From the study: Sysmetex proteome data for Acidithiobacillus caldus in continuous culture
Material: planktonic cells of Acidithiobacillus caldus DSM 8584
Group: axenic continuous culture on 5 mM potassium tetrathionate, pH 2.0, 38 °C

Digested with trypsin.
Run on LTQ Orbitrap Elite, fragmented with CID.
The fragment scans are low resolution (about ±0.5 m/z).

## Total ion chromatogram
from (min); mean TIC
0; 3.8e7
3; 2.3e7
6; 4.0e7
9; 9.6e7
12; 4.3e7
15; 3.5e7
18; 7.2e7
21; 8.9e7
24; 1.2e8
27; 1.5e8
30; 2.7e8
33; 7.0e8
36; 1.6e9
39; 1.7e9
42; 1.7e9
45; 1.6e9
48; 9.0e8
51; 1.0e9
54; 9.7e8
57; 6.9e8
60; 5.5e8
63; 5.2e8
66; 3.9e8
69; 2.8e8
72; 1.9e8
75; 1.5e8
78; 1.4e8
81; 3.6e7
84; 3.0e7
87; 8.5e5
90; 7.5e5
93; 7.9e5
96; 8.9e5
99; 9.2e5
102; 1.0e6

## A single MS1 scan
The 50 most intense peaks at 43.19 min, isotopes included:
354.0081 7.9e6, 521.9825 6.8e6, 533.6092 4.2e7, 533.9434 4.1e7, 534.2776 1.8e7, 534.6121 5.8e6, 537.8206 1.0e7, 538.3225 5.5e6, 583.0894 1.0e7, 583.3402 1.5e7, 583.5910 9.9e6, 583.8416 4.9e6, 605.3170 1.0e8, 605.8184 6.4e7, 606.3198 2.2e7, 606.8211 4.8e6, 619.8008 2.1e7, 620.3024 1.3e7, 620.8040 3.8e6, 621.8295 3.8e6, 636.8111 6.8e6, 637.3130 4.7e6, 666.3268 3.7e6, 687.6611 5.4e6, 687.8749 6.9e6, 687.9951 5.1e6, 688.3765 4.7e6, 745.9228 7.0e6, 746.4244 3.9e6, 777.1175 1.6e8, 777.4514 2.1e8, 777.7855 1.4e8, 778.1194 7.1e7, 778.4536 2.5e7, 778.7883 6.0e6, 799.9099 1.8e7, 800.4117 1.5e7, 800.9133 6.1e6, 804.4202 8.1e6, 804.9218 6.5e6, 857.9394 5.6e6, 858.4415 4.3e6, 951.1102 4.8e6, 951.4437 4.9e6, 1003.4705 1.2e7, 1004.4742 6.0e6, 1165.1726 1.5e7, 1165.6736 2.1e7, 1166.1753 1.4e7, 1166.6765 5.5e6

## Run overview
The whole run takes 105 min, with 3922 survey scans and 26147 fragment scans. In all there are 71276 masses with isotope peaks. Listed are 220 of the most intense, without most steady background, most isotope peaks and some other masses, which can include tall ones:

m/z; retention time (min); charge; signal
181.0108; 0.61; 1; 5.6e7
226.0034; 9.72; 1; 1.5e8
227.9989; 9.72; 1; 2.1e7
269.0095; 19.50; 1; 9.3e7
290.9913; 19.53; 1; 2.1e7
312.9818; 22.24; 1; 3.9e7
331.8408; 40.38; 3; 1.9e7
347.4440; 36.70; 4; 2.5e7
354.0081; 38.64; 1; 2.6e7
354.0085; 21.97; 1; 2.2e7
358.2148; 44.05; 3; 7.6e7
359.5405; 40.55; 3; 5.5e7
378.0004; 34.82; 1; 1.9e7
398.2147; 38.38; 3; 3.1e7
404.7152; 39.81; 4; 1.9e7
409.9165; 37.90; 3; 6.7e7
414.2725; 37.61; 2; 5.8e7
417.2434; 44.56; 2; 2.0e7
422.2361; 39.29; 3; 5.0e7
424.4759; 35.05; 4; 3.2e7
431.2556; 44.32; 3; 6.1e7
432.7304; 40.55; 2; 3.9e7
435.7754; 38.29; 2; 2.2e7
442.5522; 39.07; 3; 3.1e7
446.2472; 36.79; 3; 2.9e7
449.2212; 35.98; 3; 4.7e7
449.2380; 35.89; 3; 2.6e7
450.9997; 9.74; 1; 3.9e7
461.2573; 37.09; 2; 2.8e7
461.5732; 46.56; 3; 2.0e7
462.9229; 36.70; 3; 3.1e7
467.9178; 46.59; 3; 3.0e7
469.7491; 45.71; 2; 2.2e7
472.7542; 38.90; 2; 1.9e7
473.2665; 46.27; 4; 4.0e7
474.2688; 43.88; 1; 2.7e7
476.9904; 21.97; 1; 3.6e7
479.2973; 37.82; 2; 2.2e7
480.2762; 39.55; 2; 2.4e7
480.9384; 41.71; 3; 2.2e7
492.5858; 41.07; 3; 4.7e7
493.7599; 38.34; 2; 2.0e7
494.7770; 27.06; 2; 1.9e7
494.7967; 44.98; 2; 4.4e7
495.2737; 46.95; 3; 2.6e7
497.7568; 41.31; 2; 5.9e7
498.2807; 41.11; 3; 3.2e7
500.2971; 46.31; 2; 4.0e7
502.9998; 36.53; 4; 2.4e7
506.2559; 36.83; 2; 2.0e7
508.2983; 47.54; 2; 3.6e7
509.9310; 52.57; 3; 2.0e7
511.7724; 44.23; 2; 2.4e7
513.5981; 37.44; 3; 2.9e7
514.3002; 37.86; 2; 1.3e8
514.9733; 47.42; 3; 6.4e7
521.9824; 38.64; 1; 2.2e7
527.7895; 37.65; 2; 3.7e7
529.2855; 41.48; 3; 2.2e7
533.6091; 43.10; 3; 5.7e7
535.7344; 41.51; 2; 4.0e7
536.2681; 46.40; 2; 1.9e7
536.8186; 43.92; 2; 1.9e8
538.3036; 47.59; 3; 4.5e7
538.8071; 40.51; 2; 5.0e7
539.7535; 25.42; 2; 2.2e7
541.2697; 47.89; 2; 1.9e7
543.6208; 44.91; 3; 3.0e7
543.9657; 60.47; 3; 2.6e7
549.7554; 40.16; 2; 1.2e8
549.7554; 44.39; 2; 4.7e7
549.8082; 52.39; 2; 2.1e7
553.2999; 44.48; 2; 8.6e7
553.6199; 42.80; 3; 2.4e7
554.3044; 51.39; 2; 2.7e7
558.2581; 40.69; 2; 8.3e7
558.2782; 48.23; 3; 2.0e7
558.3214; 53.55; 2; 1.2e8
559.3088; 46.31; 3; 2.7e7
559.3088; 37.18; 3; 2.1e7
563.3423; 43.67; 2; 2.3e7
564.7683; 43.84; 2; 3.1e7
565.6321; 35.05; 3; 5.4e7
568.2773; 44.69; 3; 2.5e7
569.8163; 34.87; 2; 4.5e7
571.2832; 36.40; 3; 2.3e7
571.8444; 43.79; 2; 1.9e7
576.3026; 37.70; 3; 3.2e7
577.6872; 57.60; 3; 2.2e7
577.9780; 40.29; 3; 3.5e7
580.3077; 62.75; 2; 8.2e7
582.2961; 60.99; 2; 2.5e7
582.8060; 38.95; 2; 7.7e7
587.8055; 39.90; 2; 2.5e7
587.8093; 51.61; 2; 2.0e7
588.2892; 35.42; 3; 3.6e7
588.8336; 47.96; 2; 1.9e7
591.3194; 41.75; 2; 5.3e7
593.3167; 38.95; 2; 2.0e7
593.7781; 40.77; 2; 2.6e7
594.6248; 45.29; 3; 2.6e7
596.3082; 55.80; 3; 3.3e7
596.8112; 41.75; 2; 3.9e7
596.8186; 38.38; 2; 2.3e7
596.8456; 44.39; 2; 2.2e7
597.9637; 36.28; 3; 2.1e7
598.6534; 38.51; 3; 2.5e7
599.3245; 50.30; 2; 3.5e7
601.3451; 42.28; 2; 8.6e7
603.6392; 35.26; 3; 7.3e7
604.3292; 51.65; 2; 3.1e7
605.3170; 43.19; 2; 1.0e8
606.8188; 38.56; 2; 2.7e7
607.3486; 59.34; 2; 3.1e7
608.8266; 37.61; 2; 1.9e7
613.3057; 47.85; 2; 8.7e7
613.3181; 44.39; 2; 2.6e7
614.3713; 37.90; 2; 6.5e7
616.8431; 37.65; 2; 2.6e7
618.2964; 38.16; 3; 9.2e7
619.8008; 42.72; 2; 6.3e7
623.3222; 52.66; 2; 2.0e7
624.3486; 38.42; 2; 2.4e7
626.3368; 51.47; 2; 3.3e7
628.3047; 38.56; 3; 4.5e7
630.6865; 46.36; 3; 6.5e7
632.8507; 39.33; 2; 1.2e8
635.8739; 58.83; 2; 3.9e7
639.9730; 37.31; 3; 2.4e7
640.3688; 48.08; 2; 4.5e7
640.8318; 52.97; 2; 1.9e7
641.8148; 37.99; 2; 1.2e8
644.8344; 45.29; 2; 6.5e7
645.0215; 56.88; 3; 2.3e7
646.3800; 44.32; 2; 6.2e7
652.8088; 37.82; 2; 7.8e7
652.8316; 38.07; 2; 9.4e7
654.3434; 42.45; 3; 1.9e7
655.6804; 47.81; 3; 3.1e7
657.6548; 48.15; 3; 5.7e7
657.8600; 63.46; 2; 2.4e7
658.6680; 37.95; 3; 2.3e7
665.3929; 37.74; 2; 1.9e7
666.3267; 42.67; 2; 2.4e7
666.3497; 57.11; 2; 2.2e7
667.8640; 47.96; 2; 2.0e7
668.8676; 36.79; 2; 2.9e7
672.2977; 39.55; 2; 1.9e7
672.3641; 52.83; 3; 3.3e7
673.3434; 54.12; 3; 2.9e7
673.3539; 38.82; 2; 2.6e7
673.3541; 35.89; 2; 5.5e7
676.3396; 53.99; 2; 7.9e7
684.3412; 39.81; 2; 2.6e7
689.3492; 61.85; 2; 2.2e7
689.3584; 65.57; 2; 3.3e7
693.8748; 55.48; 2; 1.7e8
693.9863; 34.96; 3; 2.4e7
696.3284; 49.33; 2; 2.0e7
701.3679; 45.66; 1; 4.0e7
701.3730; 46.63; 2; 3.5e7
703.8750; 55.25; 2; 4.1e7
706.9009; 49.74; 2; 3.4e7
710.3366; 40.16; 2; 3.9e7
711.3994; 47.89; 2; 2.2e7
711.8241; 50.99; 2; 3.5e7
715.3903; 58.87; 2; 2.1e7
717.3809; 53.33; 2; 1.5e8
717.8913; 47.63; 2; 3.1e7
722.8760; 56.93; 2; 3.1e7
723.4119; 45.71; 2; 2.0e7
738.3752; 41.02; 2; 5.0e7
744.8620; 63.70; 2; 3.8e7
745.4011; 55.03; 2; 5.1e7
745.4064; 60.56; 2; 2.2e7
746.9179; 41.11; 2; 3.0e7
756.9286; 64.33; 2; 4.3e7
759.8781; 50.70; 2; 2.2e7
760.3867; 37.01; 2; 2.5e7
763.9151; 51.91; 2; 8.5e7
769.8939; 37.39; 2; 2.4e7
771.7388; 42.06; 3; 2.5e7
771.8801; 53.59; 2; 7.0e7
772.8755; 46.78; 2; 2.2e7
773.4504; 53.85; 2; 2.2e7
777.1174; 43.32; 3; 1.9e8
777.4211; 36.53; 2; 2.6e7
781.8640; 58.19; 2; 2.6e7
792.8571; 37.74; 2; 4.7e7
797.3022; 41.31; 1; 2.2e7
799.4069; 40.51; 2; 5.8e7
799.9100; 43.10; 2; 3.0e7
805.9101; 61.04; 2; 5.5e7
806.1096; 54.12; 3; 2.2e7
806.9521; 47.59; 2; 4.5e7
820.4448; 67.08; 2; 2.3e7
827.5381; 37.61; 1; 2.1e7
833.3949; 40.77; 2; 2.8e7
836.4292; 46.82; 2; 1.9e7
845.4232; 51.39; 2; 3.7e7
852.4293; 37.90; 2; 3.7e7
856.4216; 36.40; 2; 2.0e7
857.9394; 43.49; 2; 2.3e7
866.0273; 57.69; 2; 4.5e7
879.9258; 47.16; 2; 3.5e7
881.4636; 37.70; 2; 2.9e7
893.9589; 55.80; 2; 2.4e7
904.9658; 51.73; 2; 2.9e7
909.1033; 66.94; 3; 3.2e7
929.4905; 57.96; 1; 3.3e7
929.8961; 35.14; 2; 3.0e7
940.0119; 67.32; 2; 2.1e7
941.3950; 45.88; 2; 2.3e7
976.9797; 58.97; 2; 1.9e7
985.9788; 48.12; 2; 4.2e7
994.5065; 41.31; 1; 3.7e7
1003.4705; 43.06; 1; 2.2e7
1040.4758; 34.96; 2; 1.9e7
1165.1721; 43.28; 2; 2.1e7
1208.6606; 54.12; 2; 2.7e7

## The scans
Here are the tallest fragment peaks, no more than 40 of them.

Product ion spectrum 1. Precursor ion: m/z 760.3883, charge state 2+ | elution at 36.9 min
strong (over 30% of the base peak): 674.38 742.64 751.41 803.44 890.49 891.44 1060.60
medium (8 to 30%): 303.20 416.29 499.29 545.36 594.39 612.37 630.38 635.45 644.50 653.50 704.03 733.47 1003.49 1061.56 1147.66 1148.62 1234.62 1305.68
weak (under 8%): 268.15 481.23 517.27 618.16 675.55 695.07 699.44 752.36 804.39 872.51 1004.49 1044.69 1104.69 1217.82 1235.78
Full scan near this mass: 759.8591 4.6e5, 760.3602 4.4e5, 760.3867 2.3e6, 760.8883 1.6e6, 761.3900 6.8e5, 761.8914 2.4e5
Proposed sequence: ITASSGLSEEEIQR (almost certain)
Protein: Chaperone protein DnaK (dnaK, A0A1E7YMD0)
Fragment annotation: 890.49 -> y7; 1060.60 -> y9; 751.41 -> prec-18^2; 891.44 -> y7 iso1; 803.44 -> y6; 674.38 -> y5; 653.50 -> y12^2; 1147.66 -> y10; 545.36 -> y4; 1234.62 -> y11; 612.37 -> b7-18; 1003.49 -> y8; 1061.56 -> y9 iso1; 704.03 -> y13^2; 416.29 -> y3; 644.50 -> y12-18^2; 1305.68 -> y12; 630.38 -> b7; 499.29 -> b6-18; 303.20 -> y2; 1148.62 -> y10 iso1; 804.39 -> y6 iso1; 517.27 -> b6; 695.07 -> y13-18^2; 1235.78 -> y11 iso1; 675.55 -> y5 iso1; 1004.49 -> y8 iso1; 699.44 -> b8-18; 1217.82 -> b12; 1104.69 -> b11; 268.15 -> b3-18; 872.51 -> y7-18

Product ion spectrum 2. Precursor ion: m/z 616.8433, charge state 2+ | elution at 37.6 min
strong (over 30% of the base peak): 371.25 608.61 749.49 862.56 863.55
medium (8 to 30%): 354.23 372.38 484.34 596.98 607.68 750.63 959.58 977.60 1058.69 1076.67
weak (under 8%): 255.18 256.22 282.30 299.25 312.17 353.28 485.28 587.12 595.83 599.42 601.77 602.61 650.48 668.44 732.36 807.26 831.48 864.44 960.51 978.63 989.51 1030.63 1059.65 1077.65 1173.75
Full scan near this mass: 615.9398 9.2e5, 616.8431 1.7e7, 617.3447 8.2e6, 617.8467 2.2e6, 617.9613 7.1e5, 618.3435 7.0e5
Proposed sequence: RVDIPSYQVR (almost certain)
Protein: Small ribosomal subunit protein uS4 (rpsD, A0A1E7YQU9)
Fragment annotation: 862.56 -> y7; 371.25 -> b3; 863.55 -> y7 iso1; 749.49 -> y6; 484.34 -> b4; 607.68 -> prec-18^2; 354.23 -> b3-17; 750.63 -> y6 iso1; 1058.69 -> b9; 372.38 -> b3 iso1; 1076.67 -> y9; 977.60 -> y8; 959.58 -> b8; 1030.63 -> a9; 668.44 -> b6; 978.63 -> y8 iso1; 831.48 -> b7; 485.28 -> b4 iso1; 650.48 -> b6-18; 353.28 -> b3-18; 732.36 -> y6-17; 1077.65 -> y9 iso1

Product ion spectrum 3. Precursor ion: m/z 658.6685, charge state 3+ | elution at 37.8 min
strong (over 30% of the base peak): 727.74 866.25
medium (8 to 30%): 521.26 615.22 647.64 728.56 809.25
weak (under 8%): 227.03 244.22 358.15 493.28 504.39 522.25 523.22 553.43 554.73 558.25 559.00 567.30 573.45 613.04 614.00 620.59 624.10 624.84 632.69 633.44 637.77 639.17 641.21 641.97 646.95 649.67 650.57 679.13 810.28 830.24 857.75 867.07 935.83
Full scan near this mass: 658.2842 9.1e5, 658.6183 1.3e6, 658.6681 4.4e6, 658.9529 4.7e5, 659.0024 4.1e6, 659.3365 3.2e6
Proposed sequence: DQNYPGAIAIHHPNVAEK (highly likely)
Protein: Protease 1 (P15636, Achromobacter lyticus), a common contaminant
Fragment annotation: 727.74 -> y14^2; 866.25 -> y16^2; 809.25 -> y15^2; 521.26 -> b4; 615.22 -> y11^2; 244.22 -> b2; 358.15 -> b3; 620.59 -> y17^3; 493.28 -> a4; 522.25 -> b4 iso1; 558.25 -> y10^2; 227.03 -> b2-17

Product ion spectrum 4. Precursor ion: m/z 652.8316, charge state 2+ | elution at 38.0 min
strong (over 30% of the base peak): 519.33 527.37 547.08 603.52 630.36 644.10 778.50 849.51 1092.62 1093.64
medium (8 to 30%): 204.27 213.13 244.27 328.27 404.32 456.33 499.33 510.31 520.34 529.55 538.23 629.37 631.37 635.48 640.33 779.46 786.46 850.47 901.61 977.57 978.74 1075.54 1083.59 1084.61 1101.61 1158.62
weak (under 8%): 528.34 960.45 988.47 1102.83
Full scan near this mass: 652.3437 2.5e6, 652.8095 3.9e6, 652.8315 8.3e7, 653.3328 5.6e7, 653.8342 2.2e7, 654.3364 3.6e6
Proposed sequence: VLDQAMQDSIGK (almost certain)
Protein: Thiosulfate oxidation carrier protein SoxY (BAE27_09465, A0A1E7YLW5)
Fragment annotation: 778.50 -> y7; 1092.62 -> y10; 849.51 -> y8; 644.10 -> prec-18^2; 547.08 -> y10^2; 1093.64 -> y10 iso1; 630.36 -> y6-17 or a6; 527.37 -> b5; 519.33 -> y5; 603.52 -> y11^2; 977.57 -> y9; 779.46 -> y7 iso1; 850.47 -> y8 iso1; 404.32 -> y4; 213.13 -> b2; 328.27 -> b3; 1101.61 -> b10; 786.46 -> b7; 1083.59 -> b10-18; 456.33 -> b4; 629.37 -> y6-18; 510.31 -> b5-17; 978.74 -> y9 iso1; 1158.62 -> b11; 901.61 -> b8; 1075.54 -> y10-17; 520.34 -> y5 iso1; 204.27 -> y2; 499.33 -> a5; 640.33 -> b6-18; 988.47 -> b9; 528.34 -> b5 iso1

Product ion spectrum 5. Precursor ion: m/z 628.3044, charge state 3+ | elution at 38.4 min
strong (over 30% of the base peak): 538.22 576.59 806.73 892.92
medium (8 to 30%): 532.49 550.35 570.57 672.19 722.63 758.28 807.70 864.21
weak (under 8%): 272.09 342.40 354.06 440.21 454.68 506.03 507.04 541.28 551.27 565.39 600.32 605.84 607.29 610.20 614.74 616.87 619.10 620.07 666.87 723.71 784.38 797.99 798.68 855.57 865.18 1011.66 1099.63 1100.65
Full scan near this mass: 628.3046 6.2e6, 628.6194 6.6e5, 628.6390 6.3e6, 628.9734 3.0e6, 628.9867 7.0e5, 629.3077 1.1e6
Proposed sequence: VGDPATNEPFGDTHANLK (almost certain)
Protein: Rubrerythrin (BAE27_10425, A0A1E7Z0M3)
Fragment annotation: 806.73 -> y15^2; 538.22 -> y15^3; 576.59 -> y16^3; 722.63 -> y13^2; 864.21 -> y16^2; 550.35 -> y10^2; 758.28 -> y14^2; 672.19 -> y12^2; 272.09 -> b3; 342.40 -> y6^2; 784.38 -> b8; 1099.63 -> y10; 541.28 -> b6; 605.84 -> y11-18^2; 565.39 -> y5-17; 1100.65 -> y10 iso1; 440.21 -> b5

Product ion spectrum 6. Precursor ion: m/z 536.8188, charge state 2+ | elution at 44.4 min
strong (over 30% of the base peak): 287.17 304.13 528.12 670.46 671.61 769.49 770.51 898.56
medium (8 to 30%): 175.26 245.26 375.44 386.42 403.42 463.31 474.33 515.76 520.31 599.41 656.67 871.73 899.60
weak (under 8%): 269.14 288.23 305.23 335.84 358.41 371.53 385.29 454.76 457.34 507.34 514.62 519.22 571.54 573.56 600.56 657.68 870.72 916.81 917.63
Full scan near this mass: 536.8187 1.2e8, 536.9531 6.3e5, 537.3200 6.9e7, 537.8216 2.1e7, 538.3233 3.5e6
Proposed sequence: FRVPVGLER (almost certain)
Protein: Porin (BAE27_08655, A0A1E7YM41)
Fragment annotation: 670.46 -> y6; 769.49 -> y7; 898.56 -> b8; 304.13 -> y2 or b2; 671.61 -> y6 iso1; 528.12 -> prec-18^2; 770.51 -> y7 iso1; 899.60 -> b8 iso1; 175.26 -> y1; 599.41 -> b5; 474.33 -> y4; 403.42 -> b3; 463.31 -> y8^2; 375.44 -> a3; 457.34 -> y4-17; 600.56 -> b5 iso1; 335.84 -> y6^2

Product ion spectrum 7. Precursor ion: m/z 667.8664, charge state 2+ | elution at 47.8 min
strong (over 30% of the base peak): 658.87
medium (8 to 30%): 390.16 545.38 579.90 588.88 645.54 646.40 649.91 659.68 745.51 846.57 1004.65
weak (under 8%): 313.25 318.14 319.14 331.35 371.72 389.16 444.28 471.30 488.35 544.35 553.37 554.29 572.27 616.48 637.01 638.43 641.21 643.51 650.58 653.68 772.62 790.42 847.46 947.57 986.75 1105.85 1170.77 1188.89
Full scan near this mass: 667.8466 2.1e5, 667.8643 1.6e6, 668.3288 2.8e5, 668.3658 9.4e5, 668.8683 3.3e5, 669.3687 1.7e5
Proposed sequence: SAATGTTSLGDLIK (almost certain)
Protein: 30S ribosomal protein S1 (BAE27_06585, A0A1E7YN56)
Fragment annotation: 658.87 -> prec-18^2; 588.88 -> y12^2; 1004.65 -> y10; 579.90 -> y12-18^2; 545.38 -> y5; 846.57 -> y8; 745.51 -> y7; 553.37 -> y11^2; 947.57 -> y9; 488.35 -> y4; 572.27 -> b7-18; 847.46 -> b10; 790.42 -> b9; 986.75 -> y10-18; 331.35 -> b4; 1170.77 -> b13-18; 313.25 -> b4-18

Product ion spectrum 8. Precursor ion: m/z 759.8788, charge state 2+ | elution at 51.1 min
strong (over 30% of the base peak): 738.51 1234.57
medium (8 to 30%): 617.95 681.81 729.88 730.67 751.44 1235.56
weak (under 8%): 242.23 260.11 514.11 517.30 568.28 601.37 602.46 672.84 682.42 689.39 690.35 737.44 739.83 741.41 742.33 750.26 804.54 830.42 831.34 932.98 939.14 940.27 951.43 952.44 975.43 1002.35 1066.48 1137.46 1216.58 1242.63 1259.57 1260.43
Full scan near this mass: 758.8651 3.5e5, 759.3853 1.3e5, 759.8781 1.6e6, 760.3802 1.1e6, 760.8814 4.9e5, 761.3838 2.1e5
Proposed sequence: (+43.01)-LKPADFDGDAADLK (highly likely)
Protein: Glycine cleavage system H protein (gcvH, A0A1E7YQA6)
Fragment annotation: 1234.57 -> y12; 617.95 -> y12^2; 1235.56 -> y12 iso1; 681.81 -> y13^2; 951.43 -> y9; 1259.57 -> b12; 689.39 -> y7; 260.11 -> y2; 517.30 -> y5; 1216.58 -> y12-18; 568.28 -> b5; 242.23 -> y2-18; 952.44 -> y9 iso1; 1002.35 -> b9; 830.42 -> b7; 672.84 -> y13-18^2; 1260.43 -> b12 iso1; 1242.63 -> b12-17; 1066.48 -> y10; 690.35 -> y7 iso1; 1137.46 -> y11

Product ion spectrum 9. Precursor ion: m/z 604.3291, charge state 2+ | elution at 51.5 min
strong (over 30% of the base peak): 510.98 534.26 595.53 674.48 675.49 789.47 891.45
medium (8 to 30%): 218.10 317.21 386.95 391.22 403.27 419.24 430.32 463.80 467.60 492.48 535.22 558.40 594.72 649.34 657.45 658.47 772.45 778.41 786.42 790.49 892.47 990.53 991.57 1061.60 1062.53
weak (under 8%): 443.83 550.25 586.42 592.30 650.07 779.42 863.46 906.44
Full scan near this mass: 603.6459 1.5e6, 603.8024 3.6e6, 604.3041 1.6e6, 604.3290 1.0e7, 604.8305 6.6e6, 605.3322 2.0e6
Proposed sequence: (-17.03)-QLGHDPFIVAK (almost certain)
Protein: Pyruvate kinase (BAE30_14295, A0A1E7YSB5)
Fragment annotation: 534.26 -> b5; 674.48 -> y6; 675.49 -> y6 iso1; 891.45 -> b8; 595.53 -> prec-18^2; 789.47 -> y7; 990.53 -> b9; 391.22 -> a4; 657.45 -> y6-17; 419.24 -> b4; 1061.60 -> b10; 535.22 -> b5 iso1; 492.48 -> y9^2; 778.41 -> b7; 317.21 -> y3; 991.57 -> b9 iso1; 1062.53 -> b10 iso1; 892.47 -> b8 iso1; 218.10 -> y2; 790.49 -> y7 iso1; 772.45 -> y7-17; 430.32 -> y4; 463.80 -> y8^2; 658.47 -> y6-17 iso1; 779.42 -> b7 iso1; 863.46 -> a8

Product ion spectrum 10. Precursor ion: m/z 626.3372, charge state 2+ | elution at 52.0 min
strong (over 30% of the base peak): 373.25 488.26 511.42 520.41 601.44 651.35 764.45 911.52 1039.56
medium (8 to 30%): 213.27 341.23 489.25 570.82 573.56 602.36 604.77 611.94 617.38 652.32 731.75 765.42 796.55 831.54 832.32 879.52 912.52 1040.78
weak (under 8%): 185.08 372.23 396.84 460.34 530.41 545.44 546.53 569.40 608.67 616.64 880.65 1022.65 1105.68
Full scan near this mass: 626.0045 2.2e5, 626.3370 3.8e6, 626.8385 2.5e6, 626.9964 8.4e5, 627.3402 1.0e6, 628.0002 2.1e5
Proposed sequence: LVQFIYDPEK (almost certain)
Protein: Sulfur oxidation c-type cytochrome SoxX (BAE27_09490, A0A1E7YLZ6)
Fragment annotation: 511.42 -> y8-18^2; 520.41 -> y8^2; 911.52 -> y7; 651.35 -> y5; 488.26 -> y4; 764.45 -> y6; 601.44 -> b5; 1039.56 -> y8; 373.25 -> y3; 341.23 -> b3; 912.52 -> y7 iso1; 617.38 -> prec-18^2; 765.42 -> y6 iso1; 879.52 -> b7; 652.32 -> y5 iso1; 489.25 -> y4 iso1; 213.27 -> b2; 602.36 -> b5 iso1; 1022.65 -> y8-17; 460.34 -> a4; 185.08 -> a2; 1105.68 -> b9; 880.65 -> b7 iso1

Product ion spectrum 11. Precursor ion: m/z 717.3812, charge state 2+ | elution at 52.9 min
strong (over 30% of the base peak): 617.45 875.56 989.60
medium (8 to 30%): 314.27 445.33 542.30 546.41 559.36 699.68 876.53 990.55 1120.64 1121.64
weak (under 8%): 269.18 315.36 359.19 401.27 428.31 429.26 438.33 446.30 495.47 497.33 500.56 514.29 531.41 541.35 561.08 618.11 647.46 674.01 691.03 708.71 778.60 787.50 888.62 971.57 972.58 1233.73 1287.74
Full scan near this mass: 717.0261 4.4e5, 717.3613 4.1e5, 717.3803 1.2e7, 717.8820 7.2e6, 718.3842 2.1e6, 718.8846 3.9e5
Proposed sequence: SLIMNPMTTGLQK (almost certain)
Protein: Thiosulfate oxidation carrier complex protein SoxZ (BAE27_09470, A0A1E7YLQ0)
Fragment annotation: 875.56 -> y8; 989.60 -> y9; 617.45 -> y11^2; 1120.64 -> y10; 876.53 -> y8 iso1; 314.27 -> b3; 559.36 -> b5; 445.33 -> b4 or y4; 990.55 -> y9 iso1; 1121.64 -> y10 iso1; 546.41 -> y5; 542.30 -> b5-17; 647.46 -> y6; 1233.73 -> y11; 541.35 -> b5-18; 495.47 -> y9^2; 561.08 -> y10^2; 531.41 -> a5; 1287.74 -> b12; 888.62 -> b8; 787.50 -> b7; 438.33 -> y8^2; 674.01 -> y12^2; 778.60 -> y7

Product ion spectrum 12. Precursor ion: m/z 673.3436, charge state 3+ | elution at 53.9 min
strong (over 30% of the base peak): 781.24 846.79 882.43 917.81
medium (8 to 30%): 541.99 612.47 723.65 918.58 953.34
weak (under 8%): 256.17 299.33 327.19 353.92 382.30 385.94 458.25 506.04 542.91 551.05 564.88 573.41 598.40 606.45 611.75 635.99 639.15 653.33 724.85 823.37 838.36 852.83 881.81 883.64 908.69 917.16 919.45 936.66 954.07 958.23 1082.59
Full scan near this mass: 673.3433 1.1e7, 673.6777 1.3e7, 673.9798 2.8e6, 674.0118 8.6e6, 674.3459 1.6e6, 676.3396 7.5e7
Proposed sequence: LAAAMDSYIPMPERPIDK (highly likely)
Protein: Elongation factor Tu (tuf, A0A1E7YQP0)
Fragment annotation: 917.81 -> y16^2; 846.79 -> y14^2; 781.24 -> y13^2; 541.99 -> y9^2; 953.34 -> y17^2; 723.65 -> y12^2; 881.81 -> y15^2; 598.40 -> y10^2; 256.17 -> b3; 936.66 -> b17^2; 458.25 -> b5; 1082.59 -> y9; 327.19 -> b4; 823.37 -> b8

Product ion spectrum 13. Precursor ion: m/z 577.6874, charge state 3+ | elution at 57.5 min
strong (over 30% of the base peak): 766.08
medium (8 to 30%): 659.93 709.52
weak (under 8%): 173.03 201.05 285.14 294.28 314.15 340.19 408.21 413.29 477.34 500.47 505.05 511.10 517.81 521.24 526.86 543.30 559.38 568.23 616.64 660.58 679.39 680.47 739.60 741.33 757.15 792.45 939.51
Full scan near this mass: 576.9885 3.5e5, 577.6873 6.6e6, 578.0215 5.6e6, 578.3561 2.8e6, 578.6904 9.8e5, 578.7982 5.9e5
Proposed sequence: TVLVSKPITITGINFK (almost certain)
Protein: OmpA-like domain-containing protein (BAE30_09820, A0A1E7YU63)
Fragment annotation: 766.08 -> y14^2; 709.52 -> y13^2; 659.93 -> y12^2; 679.39 -> y6; 757.15 -> y14-18^2; 511.10 -> y14^3; 201.05 -> b2; 173.03 -> a2; 314.15 -> b3; 521.24 -> y4; 568.23 -> b11-18^2; 517.81 -> b10-18^2; 413.29 -> b4; 939.51 -> b9; 680.47 -> y6 iso1

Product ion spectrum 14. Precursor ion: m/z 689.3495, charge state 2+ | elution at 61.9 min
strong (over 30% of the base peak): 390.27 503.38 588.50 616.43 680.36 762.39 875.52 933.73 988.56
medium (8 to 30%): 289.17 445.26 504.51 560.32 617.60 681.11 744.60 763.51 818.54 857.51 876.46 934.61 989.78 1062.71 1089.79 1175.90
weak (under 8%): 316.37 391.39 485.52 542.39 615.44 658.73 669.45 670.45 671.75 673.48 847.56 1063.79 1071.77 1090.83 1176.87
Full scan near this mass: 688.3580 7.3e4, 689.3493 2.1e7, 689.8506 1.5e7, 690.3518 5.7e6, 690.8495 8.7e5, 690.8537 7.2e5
Proposed sequence: AMLEDMAILTGGR (almost certain)
Protein: Chaperonin GroEL (groEL, A0A1E7YW66)
Fragment annotation: 503.38 -> y5; 390.27 -> y4; 875.52 -> b8; 616.43 -> y6; 988.56 -> b9; 762.39 -> b7; 588.50 -> y11^2; 680.36 -> prec-18^2; 933.73 -> y9; 289.17 -> y3; 1089.79 -> b10; 1062.71 -> y10; 818.54 -> y8; 504.51 -> y5 iso1; 934.61 -> y9 iso1; 876.46 -> b8 iso1; 560.32 -> b5; 445.26 -> b4; 857.51 -> b8-18; 617.60 -> y6 iso1; 763.51 -> b7 iso1; 1063.79 -> y10 iso1; 1090.83 -> b10 iso1; 669.45 -> y7-18; 391.39 -> y4 iso1; 673.48 -> b6-18; 847.56 -> a8; 316.37 -> b3; 542.39 -> b5-18

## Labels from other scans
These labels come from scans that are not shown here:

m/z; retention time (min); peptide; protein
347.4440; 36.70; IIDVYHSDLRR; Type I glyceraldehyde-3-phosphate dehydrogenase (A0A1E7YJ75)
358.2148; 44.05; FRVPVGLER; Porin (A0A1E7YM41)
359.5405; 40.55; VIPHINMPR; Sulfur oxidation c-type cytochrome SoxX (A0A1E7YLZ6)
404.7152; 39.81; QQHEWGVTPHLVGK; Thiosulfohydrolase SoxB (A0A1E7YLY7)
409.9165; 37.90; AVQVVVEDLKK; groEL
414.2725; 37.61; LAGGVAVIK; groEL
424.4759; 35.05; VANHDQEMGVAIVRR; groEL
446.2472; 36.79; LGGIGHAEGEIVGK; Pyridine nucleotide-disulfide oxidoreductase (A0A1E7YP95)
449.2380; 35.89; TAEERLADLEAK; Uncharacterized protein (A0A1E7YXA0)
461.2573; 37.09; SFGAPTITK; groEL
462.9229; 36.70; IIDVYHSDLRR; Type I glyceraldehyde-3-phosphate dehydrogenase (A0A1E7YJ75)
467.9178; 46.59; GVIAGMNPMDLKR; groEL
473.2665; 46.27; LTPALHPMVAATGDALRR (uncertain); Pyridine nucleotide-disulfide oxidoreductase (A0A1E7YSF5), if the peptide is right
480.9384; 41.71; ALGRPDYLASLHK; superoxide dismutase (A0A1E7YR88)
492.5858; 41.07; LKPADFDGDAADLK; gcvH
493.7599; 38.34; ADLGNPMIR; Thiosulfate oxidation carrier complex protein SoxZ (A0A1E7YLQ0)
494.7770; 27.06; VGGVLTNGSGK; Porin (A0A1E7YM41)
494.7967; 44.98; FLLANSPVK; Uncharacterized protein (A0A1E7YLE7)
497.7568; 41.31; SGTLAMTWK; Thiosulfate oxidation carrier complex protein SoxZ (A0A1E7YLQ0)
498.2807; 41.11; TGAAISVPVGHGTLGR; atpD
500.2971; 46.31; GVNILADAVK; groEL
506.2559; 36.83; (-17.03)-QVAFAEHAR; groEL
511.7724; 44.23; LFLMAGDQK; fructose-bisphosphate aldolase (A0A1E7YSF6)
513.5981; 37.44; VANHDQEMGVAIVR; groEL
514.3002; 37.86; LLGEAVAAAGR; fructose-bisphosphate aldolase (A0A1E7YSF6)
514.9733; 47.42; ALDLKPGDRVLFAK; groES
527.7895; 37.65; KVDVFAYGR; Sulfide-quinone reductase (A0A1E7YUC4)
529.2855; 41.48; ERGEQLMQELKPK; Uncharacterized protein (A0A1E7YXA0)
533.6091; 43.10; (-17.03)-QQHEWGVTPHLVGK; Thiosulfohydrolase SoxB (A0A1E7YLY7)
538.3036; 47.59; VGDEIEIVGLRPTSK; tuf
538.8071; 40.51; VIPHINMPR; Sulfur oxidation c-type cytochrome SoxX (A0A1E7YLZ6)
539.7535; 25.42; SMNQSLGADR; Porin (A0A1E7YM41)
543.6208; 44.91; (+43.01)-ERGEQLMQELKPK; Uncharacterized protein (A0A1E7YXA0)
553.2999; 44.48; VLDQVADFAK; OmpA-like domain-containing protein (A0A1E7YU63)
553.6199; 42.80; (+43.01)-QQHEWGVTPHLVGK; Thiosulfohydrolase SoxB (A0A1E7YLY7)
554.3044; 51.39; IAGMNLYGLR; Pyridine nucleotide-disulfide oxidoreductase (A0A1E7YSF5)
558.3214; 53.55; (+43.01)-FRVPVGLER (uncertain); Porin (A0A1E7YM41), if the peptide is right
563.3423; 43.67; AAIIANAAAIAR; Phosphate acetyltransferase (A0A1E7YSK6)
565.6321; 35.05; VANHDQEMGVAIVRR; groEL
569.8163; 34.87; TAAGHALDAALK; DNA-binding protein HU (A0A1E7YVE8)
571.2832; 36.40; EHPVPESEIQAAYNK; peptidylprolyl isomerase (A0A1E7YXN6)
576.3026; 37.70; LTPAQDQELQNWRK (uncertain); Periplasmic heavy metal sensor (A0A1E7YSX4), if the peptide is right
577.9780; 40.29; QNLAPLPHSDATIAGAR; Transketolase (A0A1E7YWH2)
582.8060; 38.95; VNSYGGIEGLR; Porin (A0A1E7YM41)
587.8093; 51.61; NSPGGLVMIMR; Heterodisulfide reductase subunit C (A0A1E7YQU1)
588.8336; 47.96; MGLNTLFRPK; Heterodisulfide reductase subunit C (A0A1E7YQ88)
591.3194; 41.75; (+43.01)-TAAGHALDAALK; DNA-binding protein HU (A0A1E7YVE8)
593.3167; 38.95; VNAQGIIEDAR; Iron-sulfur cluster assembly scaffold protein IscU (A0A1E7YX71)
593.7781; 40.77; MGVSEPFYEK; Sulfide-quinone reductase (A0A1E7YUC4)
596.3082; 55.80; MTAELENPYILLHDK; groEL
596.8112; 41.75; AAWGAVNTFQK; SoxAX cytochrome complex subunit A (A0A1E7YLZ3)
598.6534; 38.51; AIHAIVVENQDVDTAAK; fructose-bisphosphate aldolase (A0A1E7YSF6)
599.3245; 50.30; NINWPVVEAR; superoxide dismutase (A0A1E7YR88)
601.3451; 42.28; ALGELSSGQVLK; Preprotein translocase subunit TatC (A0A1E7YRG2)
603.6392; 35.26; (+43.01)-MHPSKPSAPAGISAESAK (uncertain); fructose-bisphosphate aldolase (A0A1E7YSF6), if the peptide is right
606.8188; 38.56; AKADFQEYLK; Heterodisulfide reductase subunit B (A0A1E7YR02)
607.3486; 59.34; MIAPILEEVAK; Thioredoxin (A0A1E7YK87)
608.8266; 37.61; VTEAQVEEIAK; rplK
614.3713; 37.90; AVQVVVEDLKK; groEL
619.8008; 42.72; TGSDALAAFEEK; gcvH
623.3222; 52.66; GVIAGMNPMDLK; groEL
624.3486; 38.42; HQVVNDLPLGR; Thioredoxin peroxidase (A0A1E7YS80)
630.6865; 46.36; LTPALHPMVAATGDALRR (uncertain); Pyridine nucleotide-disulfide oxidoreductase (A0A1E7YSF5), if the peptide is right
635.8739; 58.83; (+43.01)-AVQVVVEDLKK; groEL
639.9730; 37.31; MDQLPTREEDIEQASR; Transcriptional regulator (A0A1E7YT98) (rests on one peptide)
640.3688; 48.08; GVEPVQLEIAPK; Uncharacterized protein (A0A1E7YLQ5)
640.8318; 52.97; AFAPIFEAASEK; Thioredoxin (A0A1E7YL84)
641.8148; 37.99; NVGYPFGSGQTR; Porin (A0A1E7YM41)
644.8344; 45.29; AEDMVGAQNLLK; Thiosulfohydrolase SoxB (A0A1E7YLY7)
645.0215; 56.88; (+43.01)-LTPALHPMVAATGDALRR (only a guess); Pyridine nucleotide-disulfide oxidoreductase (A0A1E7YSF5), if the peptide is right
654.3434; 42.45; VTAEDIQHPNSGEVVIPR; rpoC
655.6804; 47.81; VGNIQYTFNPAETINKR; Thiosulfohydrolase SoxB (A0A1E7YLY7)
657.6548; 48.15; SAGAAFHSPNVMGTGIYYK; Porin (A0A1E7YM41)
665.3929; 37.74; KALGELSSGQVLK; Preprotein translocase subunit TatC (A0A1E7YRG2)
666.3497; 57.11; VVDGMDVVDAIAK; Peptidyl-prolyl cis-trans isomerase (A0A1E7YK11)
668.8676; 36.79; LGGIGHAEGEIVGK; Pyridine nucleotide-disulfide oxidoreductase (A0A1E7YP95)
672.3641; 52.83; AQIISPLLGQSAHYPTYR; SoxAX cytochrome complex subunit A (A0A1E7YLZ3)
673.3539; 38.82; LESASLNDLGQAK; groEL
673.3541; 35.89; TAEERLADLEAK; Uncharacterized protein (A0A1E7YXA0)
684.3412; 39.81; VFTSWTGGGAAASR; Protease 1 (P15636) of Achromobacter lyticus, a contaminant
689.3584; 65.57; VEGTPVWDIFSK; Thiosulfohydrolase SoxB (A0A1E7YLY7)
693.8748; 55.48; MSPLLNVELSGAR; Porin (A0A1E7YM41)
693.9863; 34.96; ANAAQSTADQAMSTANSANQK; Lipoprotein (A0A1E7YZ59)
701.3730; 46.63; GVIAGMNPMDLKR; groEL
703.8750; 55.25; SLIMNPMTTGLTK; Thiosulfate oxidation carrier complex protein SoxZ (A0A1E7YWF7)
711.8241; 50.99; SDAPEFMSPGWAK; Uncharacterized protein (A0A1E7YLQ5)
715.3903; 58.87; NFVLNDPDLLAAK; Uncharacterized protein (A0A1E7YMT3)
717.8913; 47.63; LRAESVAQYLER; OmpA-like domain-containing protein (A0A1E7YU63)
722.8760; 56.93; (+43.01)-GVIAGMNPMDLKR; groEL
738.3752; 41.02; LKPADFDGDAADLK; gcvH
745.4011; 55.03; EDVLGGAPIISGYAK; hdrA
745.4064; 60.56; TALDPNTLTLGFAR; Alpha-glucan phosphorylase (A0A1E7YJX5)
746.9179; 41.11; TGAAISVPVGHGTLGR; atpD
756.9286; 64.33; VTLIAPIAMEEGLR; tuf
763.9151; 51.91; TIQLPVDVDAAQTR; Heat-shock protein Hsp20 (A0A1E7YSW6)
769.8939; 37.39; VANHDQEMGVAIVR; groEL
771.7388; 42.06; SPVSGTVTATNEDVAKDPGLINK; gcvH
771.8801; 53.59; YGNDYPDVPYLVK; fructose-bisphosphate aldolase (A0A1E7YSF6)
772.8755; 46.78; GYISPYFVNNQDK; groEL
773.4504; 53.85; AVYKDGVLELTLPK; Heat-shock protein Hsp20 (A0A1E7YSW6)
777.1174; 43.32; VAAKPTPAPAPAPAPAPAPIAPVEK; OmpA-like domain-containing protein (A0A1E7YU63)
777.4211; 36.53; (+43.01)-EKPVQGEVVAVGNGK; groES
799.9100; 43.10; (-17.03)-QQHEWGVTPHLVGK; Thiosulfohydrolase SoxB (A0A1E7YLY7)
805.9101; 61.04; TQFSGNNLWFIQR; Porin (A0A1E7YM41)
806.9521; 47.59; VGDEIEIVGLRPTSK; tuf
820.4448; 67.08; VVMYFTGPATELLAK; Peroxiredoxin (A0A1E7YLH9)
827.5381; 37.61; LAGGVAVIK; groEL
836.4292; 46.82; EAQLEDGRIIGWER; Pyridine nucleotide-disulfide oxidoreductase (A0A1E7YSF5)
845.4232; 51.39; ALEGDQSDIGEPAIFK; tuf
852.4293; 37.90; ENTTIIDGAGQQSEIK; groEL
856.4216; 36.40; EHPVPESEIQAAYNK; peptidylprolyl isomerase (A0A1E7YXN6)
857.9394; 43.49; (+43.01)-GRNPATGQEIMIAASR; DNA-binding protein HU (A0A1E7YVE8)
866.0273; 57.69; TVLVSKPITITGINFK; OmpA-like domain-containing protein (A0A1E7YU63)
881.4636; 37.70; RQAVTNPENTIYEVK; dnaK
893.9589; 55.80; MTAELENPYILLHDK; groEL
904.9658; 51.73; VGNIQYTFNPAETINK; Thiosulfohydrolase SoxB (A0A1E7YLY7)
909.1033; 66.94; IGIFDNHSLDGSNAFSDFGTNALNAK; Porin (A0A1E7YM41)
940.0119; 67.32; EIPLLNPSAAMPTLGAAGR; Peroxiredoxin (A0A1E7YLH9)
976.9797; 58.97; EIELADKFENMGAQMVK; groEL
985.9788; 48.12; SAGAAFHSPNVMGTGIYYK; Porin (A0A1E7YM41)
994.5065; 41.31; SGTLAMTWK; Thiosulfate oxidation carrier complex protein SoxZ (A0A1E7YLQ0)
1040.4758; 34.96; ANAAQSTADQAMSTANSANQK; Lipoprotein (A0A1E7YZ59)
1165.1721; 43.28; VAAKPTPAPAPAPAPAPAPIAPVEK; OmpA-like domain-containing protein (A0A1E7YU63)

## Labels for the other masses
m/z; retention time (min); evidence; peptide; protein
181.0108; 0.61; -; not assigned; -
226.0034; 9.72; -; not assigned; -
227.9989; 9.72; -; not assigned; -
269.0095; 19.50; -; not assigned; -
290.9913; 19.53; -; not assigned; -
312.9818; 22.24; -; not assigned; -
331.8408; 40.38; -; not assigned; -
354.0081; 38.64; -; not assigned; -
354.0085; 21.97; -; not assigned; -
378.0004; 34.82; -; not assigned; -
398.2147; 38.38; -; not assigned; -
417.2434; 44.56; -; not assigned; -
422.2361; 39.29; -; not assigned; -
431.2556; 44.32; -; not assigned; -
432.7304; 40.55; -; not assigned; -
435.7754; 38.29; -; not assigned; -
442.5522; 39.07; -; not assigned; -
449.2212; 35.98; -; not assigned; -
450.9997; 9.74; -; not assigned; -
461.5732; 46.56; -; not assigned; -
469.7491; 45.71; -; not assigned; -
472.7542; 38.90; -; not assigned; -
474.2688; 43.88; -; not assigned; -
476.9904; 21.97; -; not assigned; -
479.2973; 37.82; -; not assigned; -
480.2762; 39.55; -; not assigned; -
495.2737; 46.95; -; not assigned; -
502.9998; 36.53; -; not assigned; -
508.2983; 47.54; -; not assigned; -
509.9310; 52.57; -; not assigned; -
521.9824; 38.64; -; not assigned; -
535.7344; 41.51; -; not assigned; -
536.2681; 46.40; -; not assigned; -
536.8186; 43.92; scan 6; FRVPVGLER; Porin (A0A1E7YM41)
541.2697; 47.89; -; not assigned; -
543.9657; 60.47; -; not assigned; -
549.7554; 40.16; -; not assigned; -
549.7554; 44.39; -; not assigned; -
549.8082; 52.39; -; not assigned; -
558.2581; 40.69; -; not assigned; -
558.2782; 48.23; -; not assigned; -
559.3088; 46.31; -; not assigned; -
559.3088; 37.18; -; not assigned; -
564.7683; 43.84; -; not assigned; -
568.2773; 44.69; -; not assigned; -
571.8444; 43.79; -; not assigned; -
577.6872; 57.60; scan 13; TVLVSKPITITGINFK; OmpA-like domain-containing protein (A0A1E7YU63)
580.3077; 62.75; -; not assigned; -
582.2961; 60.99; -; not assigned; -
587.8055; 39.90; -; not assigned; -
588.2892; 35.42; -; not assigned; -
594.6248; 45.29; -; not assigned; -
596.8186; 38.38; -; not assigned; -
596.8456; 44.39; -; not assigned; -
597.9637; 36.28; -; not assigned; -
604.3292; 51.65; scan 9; (-17.03)-QLGHDPFIVAK; Pyruvate kinase (A0A1E7YSB5)
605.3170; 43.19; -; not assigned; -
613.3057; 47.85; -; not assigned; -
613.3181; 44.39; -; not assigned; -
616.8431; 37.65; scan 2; RVDIPSYQVR; rpsD
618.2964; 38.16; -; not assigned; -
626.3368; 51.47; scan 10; LVQFIYDPEK; Sulfur oxidation c-type cytochrome SoxX (A0A1E7YLZ6)
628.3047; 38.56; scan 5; VGDPATNEPFGDTHANLK; Rubrerythrin (A0A1E7Z0M3)
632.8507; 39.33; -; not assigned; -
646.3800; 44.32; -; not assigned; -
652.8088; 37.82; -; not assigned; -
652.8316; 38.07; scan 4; VLDQAMQDSIGK; Thiosulfate oxidation carrier protein SoxY (A0A1E7YLW5)
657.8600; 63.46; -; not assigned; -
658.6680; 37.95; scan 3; DQNYPGAIAIHHPNVAEK; Protease 1 (P15636) of Achromobacter lyticus, a contaminant
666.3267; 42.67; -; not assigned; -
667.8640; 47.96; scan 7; SAATGTTSLGDLIK; 30S ribosomal protein S1 (A0A1E7YN56)
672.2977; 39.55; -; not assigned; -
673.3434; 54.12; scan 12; LAAAMDSYIPMPERPIDK; tuf
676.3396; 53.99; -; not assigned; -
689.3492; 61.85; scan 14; AMLEDMAILTGGR; groEL
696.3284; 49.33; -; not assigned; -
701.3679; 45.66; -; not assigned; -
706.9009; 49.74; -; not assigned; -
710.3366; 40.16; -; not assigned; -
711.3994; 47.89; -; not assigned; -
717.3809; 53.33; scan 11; SLIMNPMTTGLQK; Thiosulfate oxidation carrier complex protein SoxZ (A0A1E7YLQ0)
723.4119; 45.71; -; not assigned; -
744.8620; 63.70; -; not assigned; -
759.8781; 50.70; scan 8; (+43.01)-LKPADFDGDAADLK; gcvH
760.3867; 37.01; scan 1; ITASSGLSEEEIQR; dnaK
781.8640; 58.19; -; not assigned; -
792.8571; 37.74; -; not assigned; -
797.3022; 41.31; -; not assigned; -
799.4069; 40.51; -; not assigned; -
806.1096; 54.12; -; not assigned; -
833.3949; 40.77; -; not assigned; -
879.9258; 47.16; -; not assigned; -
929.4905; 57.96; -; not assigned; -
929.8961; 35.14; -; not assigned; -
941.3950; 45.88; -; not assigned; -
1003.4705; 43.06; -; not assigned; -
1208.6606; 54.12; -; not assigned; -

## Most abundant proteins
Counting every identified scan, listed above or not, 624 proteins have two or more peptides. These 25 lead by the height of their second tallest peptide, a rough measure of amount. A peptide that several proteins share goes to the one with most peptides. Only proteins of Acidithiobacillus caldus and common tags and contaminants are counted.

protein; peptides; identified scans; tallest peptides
Porin (BAE27_08655, A0A1E7YM41); 22; 246; 1.9e8 1.7e8 1.2e8
OmpA-like domain-containing protein (BAE30_09820, A0A1E7YU63); 18; 69; 1.9e8 8.6e7 4.5e7
fructose-bisphosphate aldolase (BAE30_14300, A0A1E7YSF6); 14; 125; 1.3e8 7.3e7 7.0e7
Thiosulfate oxidation carrier complex protein SoxZ (BAE27_09470, A0A1E7YLQ0); 7; 29; 1.5e8 5.9e7 2.0e7
Chaperonin GroEL (groEL, A0A1E7YW66); 57; 450; 6.7e7 5.8e7 5.4e7
Thiosulfohydrolase SoxB (BAE27_09475, A0A1E7YLY7); 28; 122; 6.5e7 5.7e7 3.3e7
Glycine cleavage system H protein (gcvH, A0A1E7YQA6); 12; 52; 6.3e7 5.0e7 2.5e7
Elongation factor Tu (tuf, A0A1E7YQP0); 26; 118; 4.5e7 4.3e7 3.7e7
Uncharacterized protein (BAE27_09435, A0A1E7YLQ5); 11; 24; 4.5e7 3.5e7 5.6e6
Co-chaperonin GroES (groES, A0A1E7YR33); 13; 59; 6.4e7 3.4e7 2.6e7
SoxAX cytochrome complex subunit A (BAE27_09495, A0A1E7YLZ3); 18; 53; 3.9e7 3.3e7 1.8e7
Sulfur oxidation c-type cytochrome SoxX (BAE27_09490, A0A1E7YLZ6); 4; 22; 5.5e7 3.3e7 2.2e7
Uncharacterized protein (BAE27_15790, A0A1E7YXA0); 15; 55; 5.5e7 3.0e7 1.5e7
Pyridine nucleotide-disulfide oxidoreductase (BAE30_14305, A0A1E7YSF5); 24; 133; 6.5e7 2.7e7 1.9e7
Sulfide-quinone reductase (BAE27_14210, A0A1E7YUC4); 20; 92; 3.7e7 2.6e7 9.1e6
Chaperone protein DnaK (dnaK, A0A1E7YMD0); 39; 105; 2.9e7 2.5e7 1.1e7
DNA-binding protein HU (BAE27_06535, A0A1E7YVE8); 8; 71; 5.3e7 2.3e7 1.4e7
Protease 1 (P15636, Achromobacter lyticus), a common contaminant; 6; 26; 2.6e7 2.3e7 9.7e6
superoxide dismutase (BAE27_00465, A0A1E7YR88); 9; 50; 3.5e7 2.2e7 1.2e7
Heat-shock protein Hsp20 (BAE27_12030, A0A1E7YSW6); 11; 33; 8.5e7 2.2e7 1.1e7
Peroxiredoxin (BAE27_10175, A0A1E7YLH9); 6; 32; 2.3e7 2.1e7 1.2e7
Trypsin (P00761, Sus scrofa), a common contaminant; 4; 21; 4.7e7 2.1e7 1.1e7
Preprotein translocase subunit TatC (BAE27_00980, A0A1E7YRG2); 6; 16; 8.6e7 1.9e7 1.3e7
Type I glyceraldehyde-3-phosphate dehydrogenase (BAE27_14765, A0A1E7YJ75); 16; 53; 3.1e7 1.8e7 1.6e7
Uncharacterized protein (BAE27_02985, A0A1E7YPX5); 9; 22; 1.8e7 1.8e7 9.8e6